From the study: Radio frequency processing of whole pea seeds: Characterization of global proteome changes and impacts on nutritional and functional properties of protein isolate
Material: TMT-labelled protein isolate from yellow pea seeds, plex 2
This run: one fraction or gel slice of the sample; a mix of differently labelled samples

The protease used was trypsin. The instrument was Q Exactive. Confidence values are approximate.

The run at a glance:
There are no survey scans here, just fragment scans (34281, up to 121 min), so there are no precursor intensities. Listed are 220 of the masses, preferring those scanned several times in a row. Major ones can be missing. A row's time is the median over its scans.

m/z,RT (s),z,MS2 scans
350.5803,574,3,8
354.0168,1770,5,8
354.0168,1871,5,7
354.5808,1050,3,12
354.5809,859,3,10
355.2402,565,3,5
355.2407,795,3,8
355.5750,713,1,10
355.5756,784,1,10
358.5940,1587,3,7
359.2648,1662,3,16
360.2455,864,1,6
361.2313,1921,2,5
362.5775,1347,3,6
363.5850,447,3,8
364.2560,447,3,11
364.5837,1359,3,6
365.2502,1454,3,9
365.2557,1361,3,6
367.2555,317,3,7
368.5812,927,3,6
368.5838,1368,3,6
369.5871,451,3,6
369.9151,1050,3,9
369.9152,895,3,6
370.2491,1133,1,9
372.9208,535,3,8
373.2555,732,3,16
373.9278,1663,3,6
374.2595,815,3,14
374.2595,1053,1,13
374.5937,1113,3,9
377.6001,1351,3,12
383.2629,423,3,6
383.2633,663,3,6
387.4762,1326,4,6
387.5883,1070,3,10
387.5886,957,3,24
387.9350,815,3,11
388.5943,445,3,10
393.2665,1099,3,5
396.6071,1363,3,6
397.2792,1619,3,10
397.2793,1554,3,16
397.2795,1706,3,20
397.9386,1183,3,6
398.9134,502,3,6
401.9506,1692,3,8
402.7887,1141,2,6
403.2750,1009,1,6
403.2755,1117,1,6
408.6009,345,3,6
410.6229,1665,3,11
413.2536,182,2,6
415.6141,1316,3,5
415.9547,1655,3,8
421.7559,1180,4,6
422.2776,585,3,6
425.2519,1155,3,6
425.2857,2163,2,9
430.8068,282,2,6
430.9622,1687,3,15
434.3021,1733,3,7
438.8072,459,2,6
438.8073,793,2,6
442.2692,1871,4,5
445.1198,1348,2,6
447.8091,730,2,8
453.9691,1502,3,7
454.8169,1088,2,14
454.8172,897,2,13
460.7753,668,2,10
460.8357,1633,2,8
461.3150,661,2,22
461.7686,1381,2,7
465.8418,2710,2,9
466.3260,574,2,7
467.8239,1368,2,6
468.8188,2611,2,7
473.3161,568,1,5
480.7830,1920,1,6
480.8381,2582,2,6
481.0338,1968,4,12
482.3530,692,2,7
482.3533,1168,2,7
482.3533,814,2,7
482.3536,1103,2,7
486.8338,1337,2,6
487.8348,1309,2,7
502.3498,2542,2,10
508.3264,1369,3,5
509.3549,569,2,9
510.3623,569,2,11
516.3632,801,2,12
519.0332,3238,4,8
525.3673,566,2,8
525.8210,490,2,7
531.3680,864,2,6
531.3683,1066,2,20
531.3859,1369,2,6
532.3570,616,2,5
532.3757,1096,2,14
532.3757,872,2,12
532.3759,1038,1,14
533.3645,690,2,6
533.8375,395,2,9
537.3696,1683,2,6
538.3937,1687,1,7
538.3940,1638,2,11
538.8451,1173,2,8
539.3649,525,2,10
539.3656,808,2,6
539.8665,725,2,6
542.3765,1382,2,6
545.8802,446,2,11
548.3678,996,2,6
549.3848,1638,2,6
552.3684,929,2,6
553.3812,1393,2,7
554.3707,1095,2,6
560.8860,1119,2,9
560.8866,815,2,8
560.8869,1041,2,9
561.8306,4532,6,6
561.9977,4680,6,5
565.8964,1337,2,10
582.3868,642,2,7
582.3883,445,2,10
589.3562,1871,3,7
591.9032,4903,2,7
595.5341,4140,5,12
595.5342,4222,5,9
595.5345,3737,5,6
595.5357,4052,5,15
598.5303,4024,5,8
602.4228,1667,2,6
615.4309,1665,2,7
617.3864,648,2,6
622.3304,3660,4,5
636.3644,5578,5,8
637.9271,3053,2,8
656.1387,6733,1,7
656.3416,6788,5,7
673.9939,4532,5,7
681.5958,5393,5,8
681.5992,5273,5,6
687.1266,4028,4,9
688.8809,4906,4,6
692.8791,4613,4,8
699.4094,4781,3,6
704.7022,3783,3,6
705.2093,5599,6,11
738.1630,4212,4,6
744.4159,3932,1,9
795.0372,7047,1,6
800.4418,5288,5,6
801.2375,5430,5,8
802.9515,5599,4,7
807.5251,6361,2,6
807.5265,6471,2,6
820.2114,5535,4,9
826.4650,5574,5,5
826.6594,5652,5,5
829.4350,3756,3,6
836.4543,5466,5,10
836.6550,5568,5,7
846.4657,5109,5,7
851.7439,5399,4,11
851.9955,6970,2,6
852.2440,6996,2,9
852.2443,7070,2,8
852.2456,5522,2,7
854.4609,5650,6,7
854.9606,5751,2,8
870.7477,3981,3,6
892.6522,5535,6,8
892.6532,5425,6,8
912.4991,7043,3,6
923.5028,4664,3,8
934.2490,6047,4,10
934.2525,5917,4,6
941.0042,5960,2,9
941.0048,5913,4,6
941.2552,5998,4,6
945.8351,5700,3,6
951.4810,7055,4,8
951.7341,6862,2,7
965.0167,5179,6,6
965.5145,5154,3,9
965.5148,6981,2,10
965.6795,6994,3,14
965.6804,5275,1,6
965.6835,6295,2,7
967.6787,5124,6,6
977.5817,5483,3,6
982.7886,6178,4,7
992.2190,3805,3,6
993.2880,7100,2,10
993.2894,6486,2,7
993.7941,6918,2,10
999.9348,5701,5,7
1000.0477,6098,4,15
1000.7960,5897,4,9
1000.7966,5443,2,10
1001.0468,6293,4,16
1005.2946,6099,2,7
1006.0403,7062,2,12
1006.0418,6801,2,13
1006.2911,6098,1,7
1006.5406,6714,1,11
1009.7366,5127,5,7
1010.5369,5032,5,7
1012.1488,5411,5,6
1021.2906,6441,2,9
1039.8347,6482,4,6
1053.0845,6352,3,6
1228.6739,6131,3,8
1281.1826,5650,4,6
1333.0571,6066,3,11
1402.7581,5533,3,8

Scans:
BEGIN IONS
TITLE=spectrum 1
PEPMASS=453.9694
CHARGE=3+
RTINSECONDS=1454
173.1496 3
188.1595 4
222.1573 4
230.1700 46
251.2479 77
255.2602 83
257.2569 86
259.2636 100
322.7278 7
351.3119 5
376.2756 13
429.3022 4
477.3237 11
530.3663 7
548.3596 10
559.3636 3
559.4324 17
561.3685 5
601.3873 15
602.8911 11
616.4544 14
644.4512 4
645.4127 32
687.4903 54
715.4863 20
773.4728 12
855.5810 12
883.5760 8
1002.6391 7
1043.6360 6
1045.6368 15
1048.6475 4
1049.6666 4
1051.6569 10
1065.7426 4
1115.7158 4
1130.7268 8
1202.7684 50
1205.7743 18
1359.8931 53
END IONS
Best candidate: (tmt)-K(tmt)GAPATK(tmt)
How sure: 0.99
Source protein: HMG1/2-like protein (KIW84_050301, A0A9D4WJJ4)
Fragment assignments: 230.1700 -> intact tag, 322.7278 -> b2²⁺, 376.2756 -> y1, 477.3237 -> y2, 548.3596 -> y3, 559.4324 -> a1, 616.4544 -> a2, 644.4512 -> b2, 645.4127 -> y4, 687.4903 -> a3, 715.4863 -> b3, 773.4728 -> y6, 855.5810 -> a5, 883.5760 -> b5, 1359.8931 -> prec

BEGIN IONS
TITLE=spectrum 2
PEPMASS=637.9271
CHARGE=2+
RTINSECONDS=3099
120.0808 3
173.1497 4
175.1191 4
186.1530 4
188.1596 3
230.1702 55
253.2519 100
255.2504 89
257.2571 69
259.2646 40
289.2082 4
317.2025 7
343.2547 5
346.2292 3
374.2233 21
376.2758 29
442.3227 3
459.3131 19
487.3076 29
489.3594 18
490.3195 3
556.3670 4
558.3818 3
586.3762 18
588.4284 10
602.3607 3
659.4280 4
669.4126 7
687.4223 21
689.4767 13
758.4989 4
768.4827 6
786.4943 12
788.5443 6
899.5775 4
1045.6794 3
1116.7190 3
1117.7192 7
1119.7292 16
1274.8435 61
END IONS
Best candidate: (tmt)-SGIVTVIK(tmt)
How sure: 0.99
Source protein: Glucose-1-phosphate adenylyltransferase (KIW84_053106, A0A9D5AFT4)
Fragment assignments: 230.1702 -> intact tag, 289.2082 -> a1, 317.2025 -> b1, 346.2292 -> a2, 374.2233 -> b2, 376.2758 -> y1, 459.3131 -> a3, 487.3076 -> b3, 489.3594 -> y2, 558.3818 -> a4, 586.3762 -> b4, 588.4284 -> y3, 659.4280 -> a5, 669.4126 -> b5-H2O, 687.4223 -> b5, 689.4767 -> y4, 758.4989 -> a6, 768.4827 -> b6-H2O, 786.4943 -> b6, 788.5443 -> y5, 899.5775 -> b7, 1274.8435 -> prec

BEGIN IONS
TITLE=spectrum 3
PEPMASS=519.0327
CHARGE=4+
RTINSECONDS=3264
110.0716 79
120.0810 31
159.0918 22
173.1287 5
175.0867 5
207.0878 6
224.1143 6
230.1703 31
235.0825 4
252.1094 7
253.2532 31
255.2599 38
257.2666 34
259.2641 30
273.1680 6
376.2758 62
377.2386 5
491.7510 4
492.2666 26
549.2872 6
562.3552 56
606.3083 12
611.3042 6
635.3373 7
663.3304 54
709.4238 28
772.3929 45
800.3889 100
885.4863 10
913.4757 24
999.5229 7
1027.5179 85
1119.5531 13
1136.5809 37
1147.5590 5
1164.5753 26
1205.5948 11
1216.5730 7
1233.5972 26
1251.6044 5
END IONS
Best candidate: (tmt)-FN(deam)GGGHINHSIFWK(tmt)
How sure: 0.99
Source protein: Superoxide dismutase [Mn], mitochondrial (SODA, P27084)
Fragment assignments: 110.0716 -> imm. H, 120.0810 -> imm. F, 159.0918 -> imm. W, 224.1143 -> int. NH-CO, 230.1703 -> intact tag, 252.1094 -> int. NH, 273.1680 -> y2-NH3²⁺, 376.2758 -> y1, 377.2386 -> b1, 492.2666 -> b2, 549.2872 -> b3, 562.3552 -> y2, 606.3083 -> b4, 635.3373 -> a5, 663.3304 -> b5, 709.4238 -> y3, 772.3929 -> a6, 800.3889 -> b6, 913.4757 -> b7, 999.5229 -> a8, 1027.5179 -> b8, 1136.5809 -> a9, 1147.5590 -> b9-NH3, 1164.5753 -> b9, 1233.5972 -> b10-H2O, 1251.6044 -> b10

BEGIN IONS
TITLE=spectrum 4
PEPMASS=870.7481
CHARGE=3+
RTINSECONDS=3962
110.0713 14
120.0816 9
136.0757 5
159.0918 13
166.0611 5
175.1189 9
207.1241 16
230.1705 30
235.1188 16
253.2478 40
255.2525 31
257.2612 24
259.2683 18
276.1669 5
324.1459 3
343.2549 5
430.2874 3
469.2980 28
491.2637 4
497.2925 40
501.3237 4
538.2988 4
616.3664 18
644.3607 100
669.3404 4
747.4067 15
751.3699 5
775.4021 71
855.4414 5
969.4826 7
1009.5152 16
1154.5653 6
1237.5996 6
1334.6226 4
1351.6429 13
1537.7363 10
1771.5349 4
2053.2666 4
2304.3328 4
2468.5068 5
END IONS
Best candidate: (tmt)-D(-h2o)GIFMPHWNM(ox)NANSVMYVTR
How sure: 0.75
Competing matches: (tmt)-D(-h2o)GIFMPHW(ox)NMNANSVMYVTR, probability 0.10
Source protein: Cupin type-1 domain-containing protein (KIW84_032049, A0A9D4XTC5)
Fragment assignments, assuming the first: 110.0713 -> imm. H, 120.0816 -> imm. F, 136.0757 -> imm. Y, 159.0918 -> imm. W, 175.1189 -> y1, 207.1241 -> int. PH-CO, 230.1705 -> intact tag, 235.1188 -> int. PH, 276.1669 -> y2, 324.1459 -> int. HW, 469.2980 -> a3, 497.2925 -> b3, 538.2988 -> y4, 616.3664 -> a4, 644.3607 -> b4, 669.3404 -> y5, 747.4067 -> a5, 775.4021 -> b5, 855.4414 -> y7, 969.4826 -> y8, 1009.5152 -> b7, 1154.5653 -> y10, 1237.5996 -> y11-CH4SO, 1351.6429 -> y12-CH4SO

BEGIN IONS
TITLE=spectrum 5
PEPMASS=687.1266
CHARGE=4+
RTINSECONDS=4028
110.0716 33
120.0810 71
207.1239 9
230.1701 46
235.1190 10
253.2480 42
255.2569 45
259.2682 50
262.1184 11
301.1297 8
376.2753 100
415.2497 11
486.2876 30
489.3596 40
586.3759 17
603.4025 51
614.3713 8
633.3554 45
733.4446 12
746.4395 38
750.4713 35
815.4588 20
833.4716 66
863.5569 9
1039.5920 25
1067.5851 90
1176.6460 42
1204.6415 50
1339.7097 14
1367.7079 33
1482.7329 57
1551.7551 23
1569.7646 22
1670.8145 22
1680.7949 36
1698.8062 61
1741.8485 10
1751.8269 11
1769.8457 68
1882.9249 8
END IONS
Best candidate: (tmt)-ANAFLSPHHYDSEAILFNIK(tmt)
How sure: 0.99
Source protein: p54 protein (p54, O49927)
Fragment assignments: 110.0716 -> imm. H, 120.0810 -> imm. F, 207.1239 -> int. PH-CO, 230.1701 -> intact tag, 235.1190 -> int. PH, 262.1184 -> int. FN, 301.1297 -> int. HY, 376.2753 -> y1, 415.2497 -> b2, 486.2876 -> b3, 489.3596 -> y2, 586.3759 -> y3-NH3, 603.4025 -> y3, 633.3554 -> b4, 733.4446 -> y4-NH3, 746.4395 -> b5, 750.4713 -> y4, 815.4588 -> b6-H2O, 833.4716 -> b6, 863.5569 -> y5, 1039.5920 -> a8, 1067.5851 -> b8, 1176.6460 -> a9, 1204.6415 -> b9, 1339.7097 -> a10, 1367.7079 -> b10, 1482.7329 -> b11, 1551.7551 -> b12-H2O, 1569.7646 -> b12, 1670.8145 -> a13, 1680.7949 -> b13-H2O, 1698.8062 -> b13, 1741.8485 -> a14, 1751.8269 -> b14-H2O, 1769.8457 -> b14, 1882.9249 -> b15

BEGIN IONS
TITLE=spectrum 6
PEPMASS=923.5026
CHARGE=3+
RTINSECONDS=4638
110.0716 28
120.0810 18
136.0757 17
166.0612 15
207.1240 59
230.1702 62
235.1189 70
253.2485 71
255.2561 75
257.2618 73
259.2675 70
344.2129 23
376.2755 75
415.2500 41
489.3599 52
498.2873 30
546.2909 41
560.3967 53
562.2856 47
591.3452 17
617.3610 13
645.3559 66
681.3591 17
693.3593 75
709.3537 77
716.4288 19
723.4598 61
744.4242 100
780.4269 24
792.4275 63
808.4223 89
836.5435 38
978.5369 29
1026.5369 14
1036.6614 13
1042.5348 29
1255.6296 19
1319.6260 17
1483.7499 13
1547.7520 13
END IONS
Best candidate: (tmt)-NAM(ox)FVPHYNLN(deam)ANSIIYALK(tmt)
How sure: 0.50
Competing matches: (tmt)-NAMFVPH(ox)YNLN(deam)ANSIIYALK(tmt), probability 0.20; (tmt)-NAMFVP(ox)HYNLN(deam)ANSIIYALK(tmt), probability 0.15; (tmt)-NAM(ox)FVPHYN(deam)LNANSIIYALK(tmt), probability 0.05
Source protein: Legumin A2 (LEGA2, P15838) (or a close relative)
Fragment assignments, assuming the first: 110.0716 -> imm. H, 120.0810 -> imm. F, 136.0757 -> imm. Y, 207.1240 -> int. PH-CO, 230.1702 -> intact tag, 235.1189 -> int. PH, 344.2129 -> b1, 376.2755 -> y1, 415.2500 -> b2, 489.3599 -> y2, 498.2873 -> b3-CH4SO, 560.3967 -> y3, 562.2856 -> b3, 645.3559 -> b4-CH4SO, 681.3591 -> a4, 709.3537 -> b4, 716.4288 -> y11-H2O²⁺, 723.4598 -> y4, 744.4242 -> b5-CH4SO, 780.4269 -> a5, 808.4223 -> b5, 836.5435 -> y5, 978.5369 -> b7-CH4SO, 1036.6614 -> y7, 1042.5348 -> b7, 1483.7499 -> b11-CH4SO, 1547.7520 -> b11

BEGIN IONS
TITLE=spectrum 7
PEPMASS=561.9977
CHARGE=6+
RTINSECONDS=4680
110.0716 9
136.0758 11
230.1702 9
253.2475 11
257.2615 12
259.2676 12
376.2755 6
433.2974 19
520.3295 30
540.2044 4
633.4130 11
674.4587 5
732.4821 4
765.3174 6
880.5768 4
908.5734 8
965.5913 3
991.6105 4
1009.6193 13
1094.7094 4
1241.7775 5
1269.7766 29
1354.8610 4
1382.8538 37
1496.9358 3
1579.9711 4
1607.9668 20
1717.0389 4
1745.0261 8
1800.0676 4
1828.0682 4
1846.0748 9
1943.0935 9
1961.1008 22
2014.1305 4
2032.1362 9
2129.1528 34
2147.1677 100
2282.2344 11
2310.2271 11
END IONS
Best candidate: (tmt)-SK(tmt)PHTIFLPQHTDADYILVVLSGK(tmt)
How sure: 0.99
Source protein: Vicilin (P13918)
Fragment assignments: 110.0716 -> imm. H, 136.0758 -> imm. Y, 230.1702 -> intact tag, 376.2755 -> y1, 433.2974 -> y2, 520.3295 -> y3, 633.4130 -> y4, 674.4587 -> b2, 732.4821 -> y5, 880.5768 -> a4, 908.5734 -> b4, 991.6105 -> b5-H2O, 1009.6193 -> b5, 1241.7775 -> a7, 1269.7766 -> b7, 1354.8610 -> a8, 1382.8538 -> b8, 1579.9711 -> a10, 1607.9668 -> b10, 1717.0389 -> a11, 1745.0261 -> b11, 1828.0682 -> b12-H2O, 1846.0748 -> b12, 1943.0935 -> b13-H2O, 1961.1008 -> b13, 2014.1305 -> b14-H2O, 2032.1362 -> b14, 2129.1528 -> b15-H2O, 2147.1677 -> b15, 2282.2344 -> a16, 2310.2271 -> b16

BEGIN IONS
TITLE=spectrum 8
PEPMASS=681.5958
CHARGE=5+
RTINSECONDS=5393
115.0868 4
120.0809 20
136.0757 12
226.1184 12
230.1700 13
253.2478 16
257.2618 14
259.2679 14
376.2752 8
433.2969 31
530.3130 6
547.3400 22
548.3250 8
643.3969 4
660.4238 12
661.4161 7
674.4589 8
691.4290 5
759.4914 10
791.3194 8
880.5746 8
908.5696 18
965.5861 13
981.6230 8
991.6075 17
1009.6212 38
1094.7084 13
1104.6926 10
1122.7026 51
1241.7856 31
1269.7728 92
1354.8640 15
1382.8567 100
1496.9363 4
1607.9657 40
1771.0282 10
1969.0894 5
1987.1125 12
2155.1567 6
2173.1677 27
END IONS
Best candidate: (tmt)-SK(tmt)PHTLFLPQYTDADFILVVLNGK(tmt)
How sure: 0.99
Source protein: Vicilin 47k (vc-2, D3VNE2)
Fragment assignments: 120.0809 -> imm. F, 136.0757 -> imm. Y, 226.1184 -> int. PQ, 230.1700 -> intact tag, 376.2752 -> y1, 433.2969 -> y2, 530.3130 -> y3-NH3, 547.3400 -> y3, 643.3969 -> y4-NH3, 660.4238 -> y4, 674.4589 -> b2, 759.4914 -> y5, 880.5746 -> a4, 908.5696 -> b4, 981.6230 -> a5, 991.6075 -> b5-H2O, 1009.6212 -> b5, 1094.7084 -> a6, 1104.6926 -> b6-H2O, 1122.7026 -> b6, 1269.7728 -> b7, 1354.8640 -> a8, 1382.8567 -> b8, 1607.9657 -> b10, 1771.0282 -> b11, 1969.0894 -> b13-H2O, 1987.1125 -> b13, 2155.1567 -> b15-H2O, 2173.1677 -> b15

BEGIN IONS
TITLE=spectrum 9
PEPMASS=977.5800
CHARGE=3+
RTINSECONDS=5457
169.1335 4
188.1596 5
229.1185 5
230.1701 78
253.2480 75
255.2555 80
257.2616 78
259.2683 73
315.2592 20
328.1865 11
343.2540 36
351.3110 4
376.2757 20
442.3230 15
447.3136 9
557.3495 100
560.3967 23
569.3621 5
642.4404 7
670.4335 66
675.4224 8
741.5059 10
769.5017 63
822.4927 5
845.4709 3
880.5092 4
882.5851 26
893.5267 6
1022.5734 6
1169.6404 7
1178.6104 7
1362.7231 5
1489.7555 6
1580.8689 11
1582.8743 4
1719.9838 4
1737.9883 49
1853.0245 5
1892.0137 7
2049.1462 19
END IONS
Best candidate: (tmt)-LVDLVIPVN(deam)GPGK(tmt)FEAFDLAK(tmt)
How sure: 0.95
Source protein: Convicilin (cvc, Q9M3X6)
Fragment assignments: 229.1185 -> int. DL, 230.1701 -> intact tag, 315.2592 -> a1, 328.1865 -> int. VDL, 343.2540 -> b1, 376.2757 -> y1, 442.3230 -> b2, 447.3136 -> y2, 557.3495 -> b3, 560.3967 -> y3, 569.3621 -> int. GPGK(tmt), 642.4404 -> a4, 670.4335 -> b4, 675.4224 -> y4, 741.5059 -> a5, 769.5017 -> b5, 822.4927 -> y5, 882.5851 -> b6, 893.5267 -> y6, 1022.5734 -> y7, 1169.6404 -> y8, 1719.9838 -> y12-H2O, 1737.9883 -> y12, 1853.0245 -> y13, 2049.1462 -> y15

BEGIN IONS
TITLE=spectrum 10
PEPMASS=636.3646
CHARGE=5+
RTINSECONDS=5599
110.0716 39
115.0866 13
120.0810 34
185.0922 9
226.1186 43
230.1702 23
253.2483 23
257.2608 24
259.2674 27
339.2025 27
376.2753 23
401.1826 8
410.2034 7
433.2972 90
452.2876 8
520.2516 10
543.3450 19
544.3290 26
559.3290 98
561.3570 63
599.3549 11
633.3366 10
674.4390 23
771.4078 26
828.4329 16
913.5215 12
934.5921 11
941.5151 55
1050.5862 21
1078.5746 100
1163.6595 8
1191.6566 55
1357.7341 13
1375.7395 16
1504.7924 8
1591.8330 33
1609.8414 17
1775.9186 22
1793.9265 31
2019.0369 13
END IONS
Best candidate: (tmt)-TIDPNGLHLPSFSPSPQLIFIIQGK(tmt)
How sure: 0.90
Source protein: Legumin J (LEGJ, P05692)
Fragment assignments: 110.0716 -> imm. H, 120.0810 -> imm. F, 185.0922 -> int. PS, 226.1186 -> int. PQ, 230.1702 -> intact tag, 339.2025 -> int. PQL, 376.2753 -> y1, 410.2034 -> int. PSPQ, 433.2972 -> y2, 452.2876 -> int. PQLI, 543.3450 -> y3-H2O, 544.3290 -> y3-NH3, 559.3290 -> b3, 561.3570 -> y3, 599.3549 -> int. PQLIF, 674.4390 -> y4, 934.5921 -> y6, 1357.7341 -> b11-NH3, 1504.7924 -> b12-NH3, 1591.8330 -> b13-NH3, 1775.9186 -> b15-NH3

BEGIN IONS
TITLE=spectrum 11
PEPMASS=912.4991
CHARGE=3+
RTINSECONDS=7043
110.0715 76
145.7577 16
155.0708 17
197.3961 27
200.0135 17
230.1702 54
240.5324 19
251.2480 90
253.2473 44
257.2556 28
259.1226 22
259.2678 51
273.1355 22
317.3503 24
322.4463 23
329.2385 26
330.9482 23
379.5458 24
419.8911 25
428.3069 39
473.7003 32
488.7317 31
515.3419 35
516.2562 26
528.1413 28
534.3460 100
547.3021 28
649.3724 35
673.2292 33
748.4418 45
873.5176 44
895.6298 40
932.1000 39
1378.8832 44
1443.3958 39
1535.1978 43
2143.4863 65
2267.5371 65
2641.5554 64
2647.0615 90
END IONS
Best candidate: (tmt)-VVSAAGWTATHYATQLTVDGTK(tmt)
How sure: 0.90
Source protein: Seed biotin-containing protein SBP65 (KIW84_057599, A0A9D4X1H4)
Fragment assignments: 110.0715 -> imm. H, 230.1702 -> intact tag, 329.2385 -> b1, 428.3069 -> b2, 515.3419 -> b3, 534.3460 -> y3, 649.3724 -> y4, 748.4418 -> y5

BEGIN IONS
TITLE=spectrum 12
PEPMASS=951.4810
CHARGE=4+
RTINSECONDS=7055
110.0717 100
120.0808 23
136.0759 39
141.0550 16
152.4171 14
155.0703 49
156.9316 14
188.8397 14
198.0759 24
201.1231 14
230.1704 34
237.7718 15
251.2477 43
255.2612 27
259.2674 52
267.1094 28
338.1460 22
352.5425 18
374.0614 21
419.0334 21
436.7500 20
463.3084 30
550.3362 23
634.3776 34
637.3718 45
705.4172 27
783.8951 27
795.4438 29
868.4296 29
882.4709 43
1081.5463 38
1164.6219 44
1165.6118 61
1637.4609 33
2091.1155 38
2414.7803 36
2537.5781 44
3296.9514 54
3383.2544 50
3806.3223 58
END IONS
Best candidate: (tmt)-IGFSATTGAEYAAHEVLSWSFHSELSGTSSSK(tmt)
How sure: 0.90
Source protein: Lectin (LECA, P02867)
Fragment assignments: 110.0717 -> imm. H, 120.0808 -> imm. F, 136.0759 -> imm. Y, 230.1704 -> intact tag, 338.1460 -> int. AHE, 463.3084 -> y2, 550.3362 -> y3, 634.3776 -> b4, 637.3718 -> y4, 705.4172 -> b5, 795.4438 -> y6, 868.4296 -> b15²⁺, 882.4709 -> y7, 1164.6219 -> b10

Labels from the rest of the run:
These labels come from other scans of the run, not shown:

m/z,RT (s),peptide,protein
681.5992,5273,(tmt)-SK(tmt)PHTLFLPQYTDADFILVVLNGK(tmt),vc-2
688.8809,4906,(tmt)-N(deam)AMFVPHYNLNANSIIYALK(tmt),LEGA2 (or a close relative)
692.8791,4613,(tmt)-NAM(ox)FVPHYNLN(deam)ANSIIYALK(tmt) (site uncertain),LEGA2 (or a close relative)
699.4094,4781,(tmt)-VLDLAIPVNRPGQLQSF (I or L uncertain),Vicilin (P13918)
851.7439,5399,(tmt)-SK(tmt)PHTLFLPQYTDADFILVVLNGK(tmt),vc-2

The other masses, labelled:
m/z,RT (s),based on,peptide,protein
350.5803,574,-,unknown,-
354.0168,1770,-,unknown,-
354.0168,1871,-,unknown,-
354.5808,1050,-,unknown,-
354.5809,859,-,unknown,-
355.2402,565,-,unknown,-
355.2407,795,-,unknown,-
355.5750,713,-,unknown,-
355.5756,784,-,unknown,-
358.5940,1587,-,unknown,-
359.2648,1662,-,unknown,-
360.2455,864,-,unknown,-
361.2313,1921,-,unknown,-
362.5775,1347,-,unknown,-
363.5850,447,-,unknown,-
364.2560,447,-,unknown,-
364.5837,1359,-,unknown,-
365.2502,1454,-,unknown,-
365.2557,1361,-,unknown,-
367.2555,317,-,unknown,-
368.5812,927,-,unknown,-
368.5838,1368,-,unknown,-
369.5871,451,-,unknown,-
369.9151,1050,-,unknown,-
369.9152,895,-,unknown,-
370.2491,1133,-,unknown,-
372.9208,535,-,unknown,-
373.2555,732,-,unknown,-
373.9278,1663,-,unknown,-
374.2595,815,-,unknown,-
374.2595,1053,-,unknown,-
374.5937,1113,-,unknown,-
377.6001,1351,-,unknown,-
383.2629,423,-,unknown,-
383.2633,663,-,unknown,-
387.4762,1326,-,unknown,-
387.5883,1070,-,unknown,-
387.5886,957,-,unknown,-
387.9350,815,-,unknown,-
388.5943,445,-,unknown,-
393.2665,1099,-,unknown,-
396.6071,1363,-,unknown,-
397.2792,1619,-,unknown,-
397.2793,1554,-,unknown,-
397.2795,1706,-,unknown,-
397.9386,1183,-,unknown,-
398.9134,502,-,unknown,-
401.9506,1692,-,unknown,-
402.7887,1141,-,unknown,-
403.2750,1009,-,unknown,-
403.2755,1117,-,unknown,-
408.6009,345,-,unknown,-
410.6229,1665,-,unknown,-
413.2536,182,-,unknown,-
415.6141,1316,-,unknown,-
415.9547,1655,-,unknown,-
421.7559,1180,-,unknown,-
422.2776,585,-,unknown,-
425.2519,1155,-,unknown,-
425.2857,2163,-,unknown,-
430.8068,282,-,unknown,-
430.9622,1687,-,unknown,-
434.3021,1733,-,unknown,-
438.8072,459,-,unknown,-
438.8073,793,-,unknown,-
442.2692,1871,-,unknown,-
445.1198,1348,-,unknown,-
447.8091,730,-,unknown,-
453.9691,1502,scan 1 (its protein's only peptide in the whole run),(tmt)-K(tmt)GAPATK(tmt),HMG1/2-like protein (A0A9D4WJJ4) (rests on one peptide)
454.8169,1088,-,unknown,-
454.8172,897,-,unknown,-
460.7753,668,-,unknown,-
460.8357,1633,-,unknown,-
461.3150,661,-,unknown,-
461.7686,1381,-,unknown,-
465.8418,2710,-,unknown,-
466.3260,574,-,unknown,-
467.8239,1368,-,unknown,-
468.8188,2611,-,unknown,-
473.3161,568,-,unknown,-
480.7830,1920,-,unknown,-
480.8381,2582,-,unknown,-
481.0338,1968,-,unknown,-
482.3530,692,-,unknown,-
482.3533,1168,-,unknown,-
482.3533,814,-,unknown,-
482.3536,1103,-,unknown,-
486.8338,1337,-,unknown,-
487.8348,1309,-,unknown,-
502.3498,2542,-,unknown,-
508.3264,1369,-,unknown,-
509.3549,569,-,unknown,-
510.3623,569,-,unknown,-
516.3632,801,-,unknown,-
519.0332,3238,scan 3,(tmt)-FN(deam)GGGHINHSIFWK(tmt),SODA
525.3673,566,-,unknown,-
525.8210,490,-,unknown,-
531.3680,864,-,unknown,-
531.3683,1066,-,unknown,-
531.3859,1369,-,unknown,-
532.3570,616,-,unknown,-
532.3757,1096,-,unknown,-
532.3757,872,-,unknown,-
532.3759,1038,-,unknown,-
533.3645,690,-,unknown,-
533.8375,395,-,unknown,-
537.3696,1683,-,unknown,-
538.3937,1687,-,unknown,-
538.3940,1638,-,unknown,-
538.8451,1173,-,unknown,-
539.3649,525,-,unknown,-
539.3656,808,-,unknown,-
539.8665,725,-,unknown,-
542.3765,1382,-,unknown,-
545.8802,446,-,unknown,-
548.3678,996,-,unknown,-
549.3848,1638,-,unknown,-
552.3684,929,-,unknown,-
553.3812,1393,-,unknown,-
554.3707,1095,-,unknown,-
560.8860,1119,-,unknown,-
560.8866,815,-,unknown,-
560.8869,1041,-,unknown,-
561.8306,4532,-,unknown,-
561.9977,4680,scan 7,(tmt)-SK(tmt)PHTIFLPQHTDADYILVVLSGK(tmt),Vicilin (P13918)
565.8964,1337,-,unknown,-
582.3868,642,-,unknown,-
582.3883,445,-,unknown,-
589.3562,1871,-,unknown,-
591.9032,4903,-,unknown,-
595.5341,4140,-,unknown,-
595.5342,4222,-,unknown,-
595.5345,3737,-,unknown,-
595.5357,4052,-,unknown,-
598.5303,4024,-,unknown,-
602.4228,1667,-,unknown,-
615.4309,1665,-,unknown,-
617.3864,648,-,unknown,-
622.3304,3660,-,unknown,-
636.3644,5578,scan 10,(tmt)-TIDPNGLHLPSFSPSPQLIFIIQGK(tmt),LEGJ
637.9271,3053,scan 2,(tmt)-SGIVTVIK(tmt),Glucose-1-phosphate adenylyltransferase (A0A9D5AFT4)
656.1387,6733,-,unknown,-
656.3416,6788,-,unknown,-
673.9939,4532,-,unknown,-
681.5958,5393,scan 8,(tmt)-SK(tmt)PHTLFLPQYTDADFILVVLNGK(tmt),vc-2
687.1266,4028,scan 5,(tmt)-ANAFLSPHHYDSEAILFNIK(tmt),p54
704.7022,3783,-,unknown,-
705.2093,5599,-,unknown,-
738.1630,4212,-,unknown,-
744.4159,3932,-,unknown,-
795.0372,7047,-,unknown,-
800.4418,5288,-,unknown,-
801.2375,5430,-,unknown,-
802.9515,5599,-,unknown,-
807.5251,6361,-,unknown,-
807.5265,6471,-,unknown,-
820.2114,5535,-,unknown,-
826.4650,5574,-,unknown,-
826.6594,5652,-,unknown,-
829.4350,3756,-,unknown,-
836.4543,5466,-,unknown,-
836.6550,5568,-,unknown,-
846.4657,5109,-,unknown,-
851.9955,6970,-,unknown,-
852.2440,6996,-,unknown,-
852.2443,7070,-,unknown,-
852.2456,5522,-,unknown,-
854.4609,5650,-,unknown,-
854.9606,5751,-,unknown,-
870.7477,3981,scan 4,(tmt)-D(-h2o)GIFMPHWNM(ox)NANSVMYVTR (site uncertain),Cupin type-1 domain-containing protein (A0A9D4XTC5)
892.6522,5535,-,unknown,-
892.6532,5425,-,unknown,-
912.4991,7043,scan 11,(tmt)-VVSAAGWTATHYATQLTVDGTK(tmt),Seed biotin-containing protein SBP65 (A0A9D4X1H4)
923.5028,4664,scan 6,(tmt)-NAM(ox)FVPHYNLN(deam)ANSIIYALK(tmt) (site uncertain),LEGA2 (or a close relative)
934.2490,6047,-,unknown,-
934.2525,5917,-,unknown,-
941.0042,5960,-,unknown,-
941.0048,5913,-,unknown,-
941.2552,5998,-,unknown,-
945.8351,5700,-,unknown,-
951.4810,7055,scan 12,(tmt)-IGFSATTGAEYAAHEVLSWSFHSELSGTSSSK(tmt),LECA
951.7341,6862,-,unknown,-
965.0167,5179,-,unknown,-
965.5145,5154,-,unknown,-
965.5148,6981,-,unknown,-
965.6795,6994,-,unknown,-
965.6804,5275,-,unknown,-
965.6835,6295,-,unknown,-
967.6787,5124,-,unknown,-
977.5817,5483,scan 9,(tmt)-LVDLVIPVN(deam)GPGK(tmt)FEAFDLAK(tmt),cvc
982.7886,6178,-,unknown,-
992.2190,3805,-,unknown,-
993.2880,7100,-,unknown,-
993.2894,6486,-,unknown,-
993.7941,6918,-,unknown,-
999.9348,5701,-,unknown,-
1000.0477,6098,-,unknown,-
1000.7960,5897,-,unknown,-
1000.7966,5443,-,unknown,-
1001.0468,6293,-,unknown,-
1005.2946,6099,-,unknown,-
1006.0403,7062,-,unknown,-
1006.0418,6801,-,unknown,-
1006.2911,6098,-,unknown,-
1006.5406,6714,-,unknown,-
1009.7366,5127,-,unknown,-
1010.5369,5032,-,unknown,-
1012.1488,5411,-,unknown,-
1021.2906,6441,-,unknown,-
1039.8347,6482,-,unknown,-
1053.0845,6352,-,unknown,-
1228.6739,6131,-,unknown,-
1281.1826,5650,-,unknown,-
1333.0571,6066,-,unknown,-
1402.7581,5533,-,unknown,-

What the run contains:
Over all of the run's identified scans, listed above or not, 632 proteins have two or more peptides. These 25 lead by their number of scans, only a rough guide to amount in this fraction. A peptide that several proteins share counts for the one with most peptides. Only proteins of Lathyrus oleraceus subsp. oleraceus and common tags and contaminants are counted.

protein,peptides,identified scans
"Convicilin (cvc, Q9M3X6)",65,355
Vicilin (P13918),89,236
"Vicilin 47k (vc-2, D3VNE2)",63,170
"Legumin A2 (LEGA2, P15838)",41,160
"p54 protein (p54, O49927)",36,132
"Cupin type-1 domain-containing protein (KIW84_063801, A0A9D4W9W0)",25,108
"Cupin type-1 domain-containing protein (KIW84_050650, A0A9D5AEW2)",43,106
"Legumin J (LEGJ, P05692)",37,106
"Cupin type-1 domain-containing protein (KIW84_032049, A0A9D4XTC5)",37,91
"Seed linoleate 9S-lipoxygenase-3 (LOX1.3, P09918)",30,67
"NADPH-dependent aldehyde reductase 1 (KIW84_040221, A0A9D4X4R2)",12,65
Albumin-2 (P08688),21,62
"Elongation factor 1-alpha (KIW84_012118, A0A9D5BGT4)",21,58
Alcohol dehydrogenase 1 (P12886),16,49
"Seed linoleate 9S-lipoxygenase-2 (LOX1.2, P14856)",23,48
"Cupin type-1 domain-containing protein (KIW84_024656, A0A9D5BCZ9)",21,45
"Glyceraldehyde-3-phosphate dehydrogenase, cytosolic (GAPC1, P34922)",17,39
"Oil body-associated protein 2A (KIW84_015179, A0A9D5BQ22)",8,37
"Convicilin (CVCA, P13915)",15,31
"Heat shock protein hsp70 (hsp70, Q40980)",12,29
"NADPH-dependent aldehyde reductase 1 (KIW84_030484, A0A9D4XPH4)",9,29
"Oil body-associated protein 1A (KIW84_052913, A0A9D4WRN6)",8,28
"SHSP domain-containing protein (KIW84_072971, A0A9D4VPL3)",15,27
"Pre-tRNA nuclear export protein (KIW84_061329, A0A9D4W256)",14,27
"Cupin type-1 domain-containing protein (KIW84_056028, A0A9D4X1R0)",13,27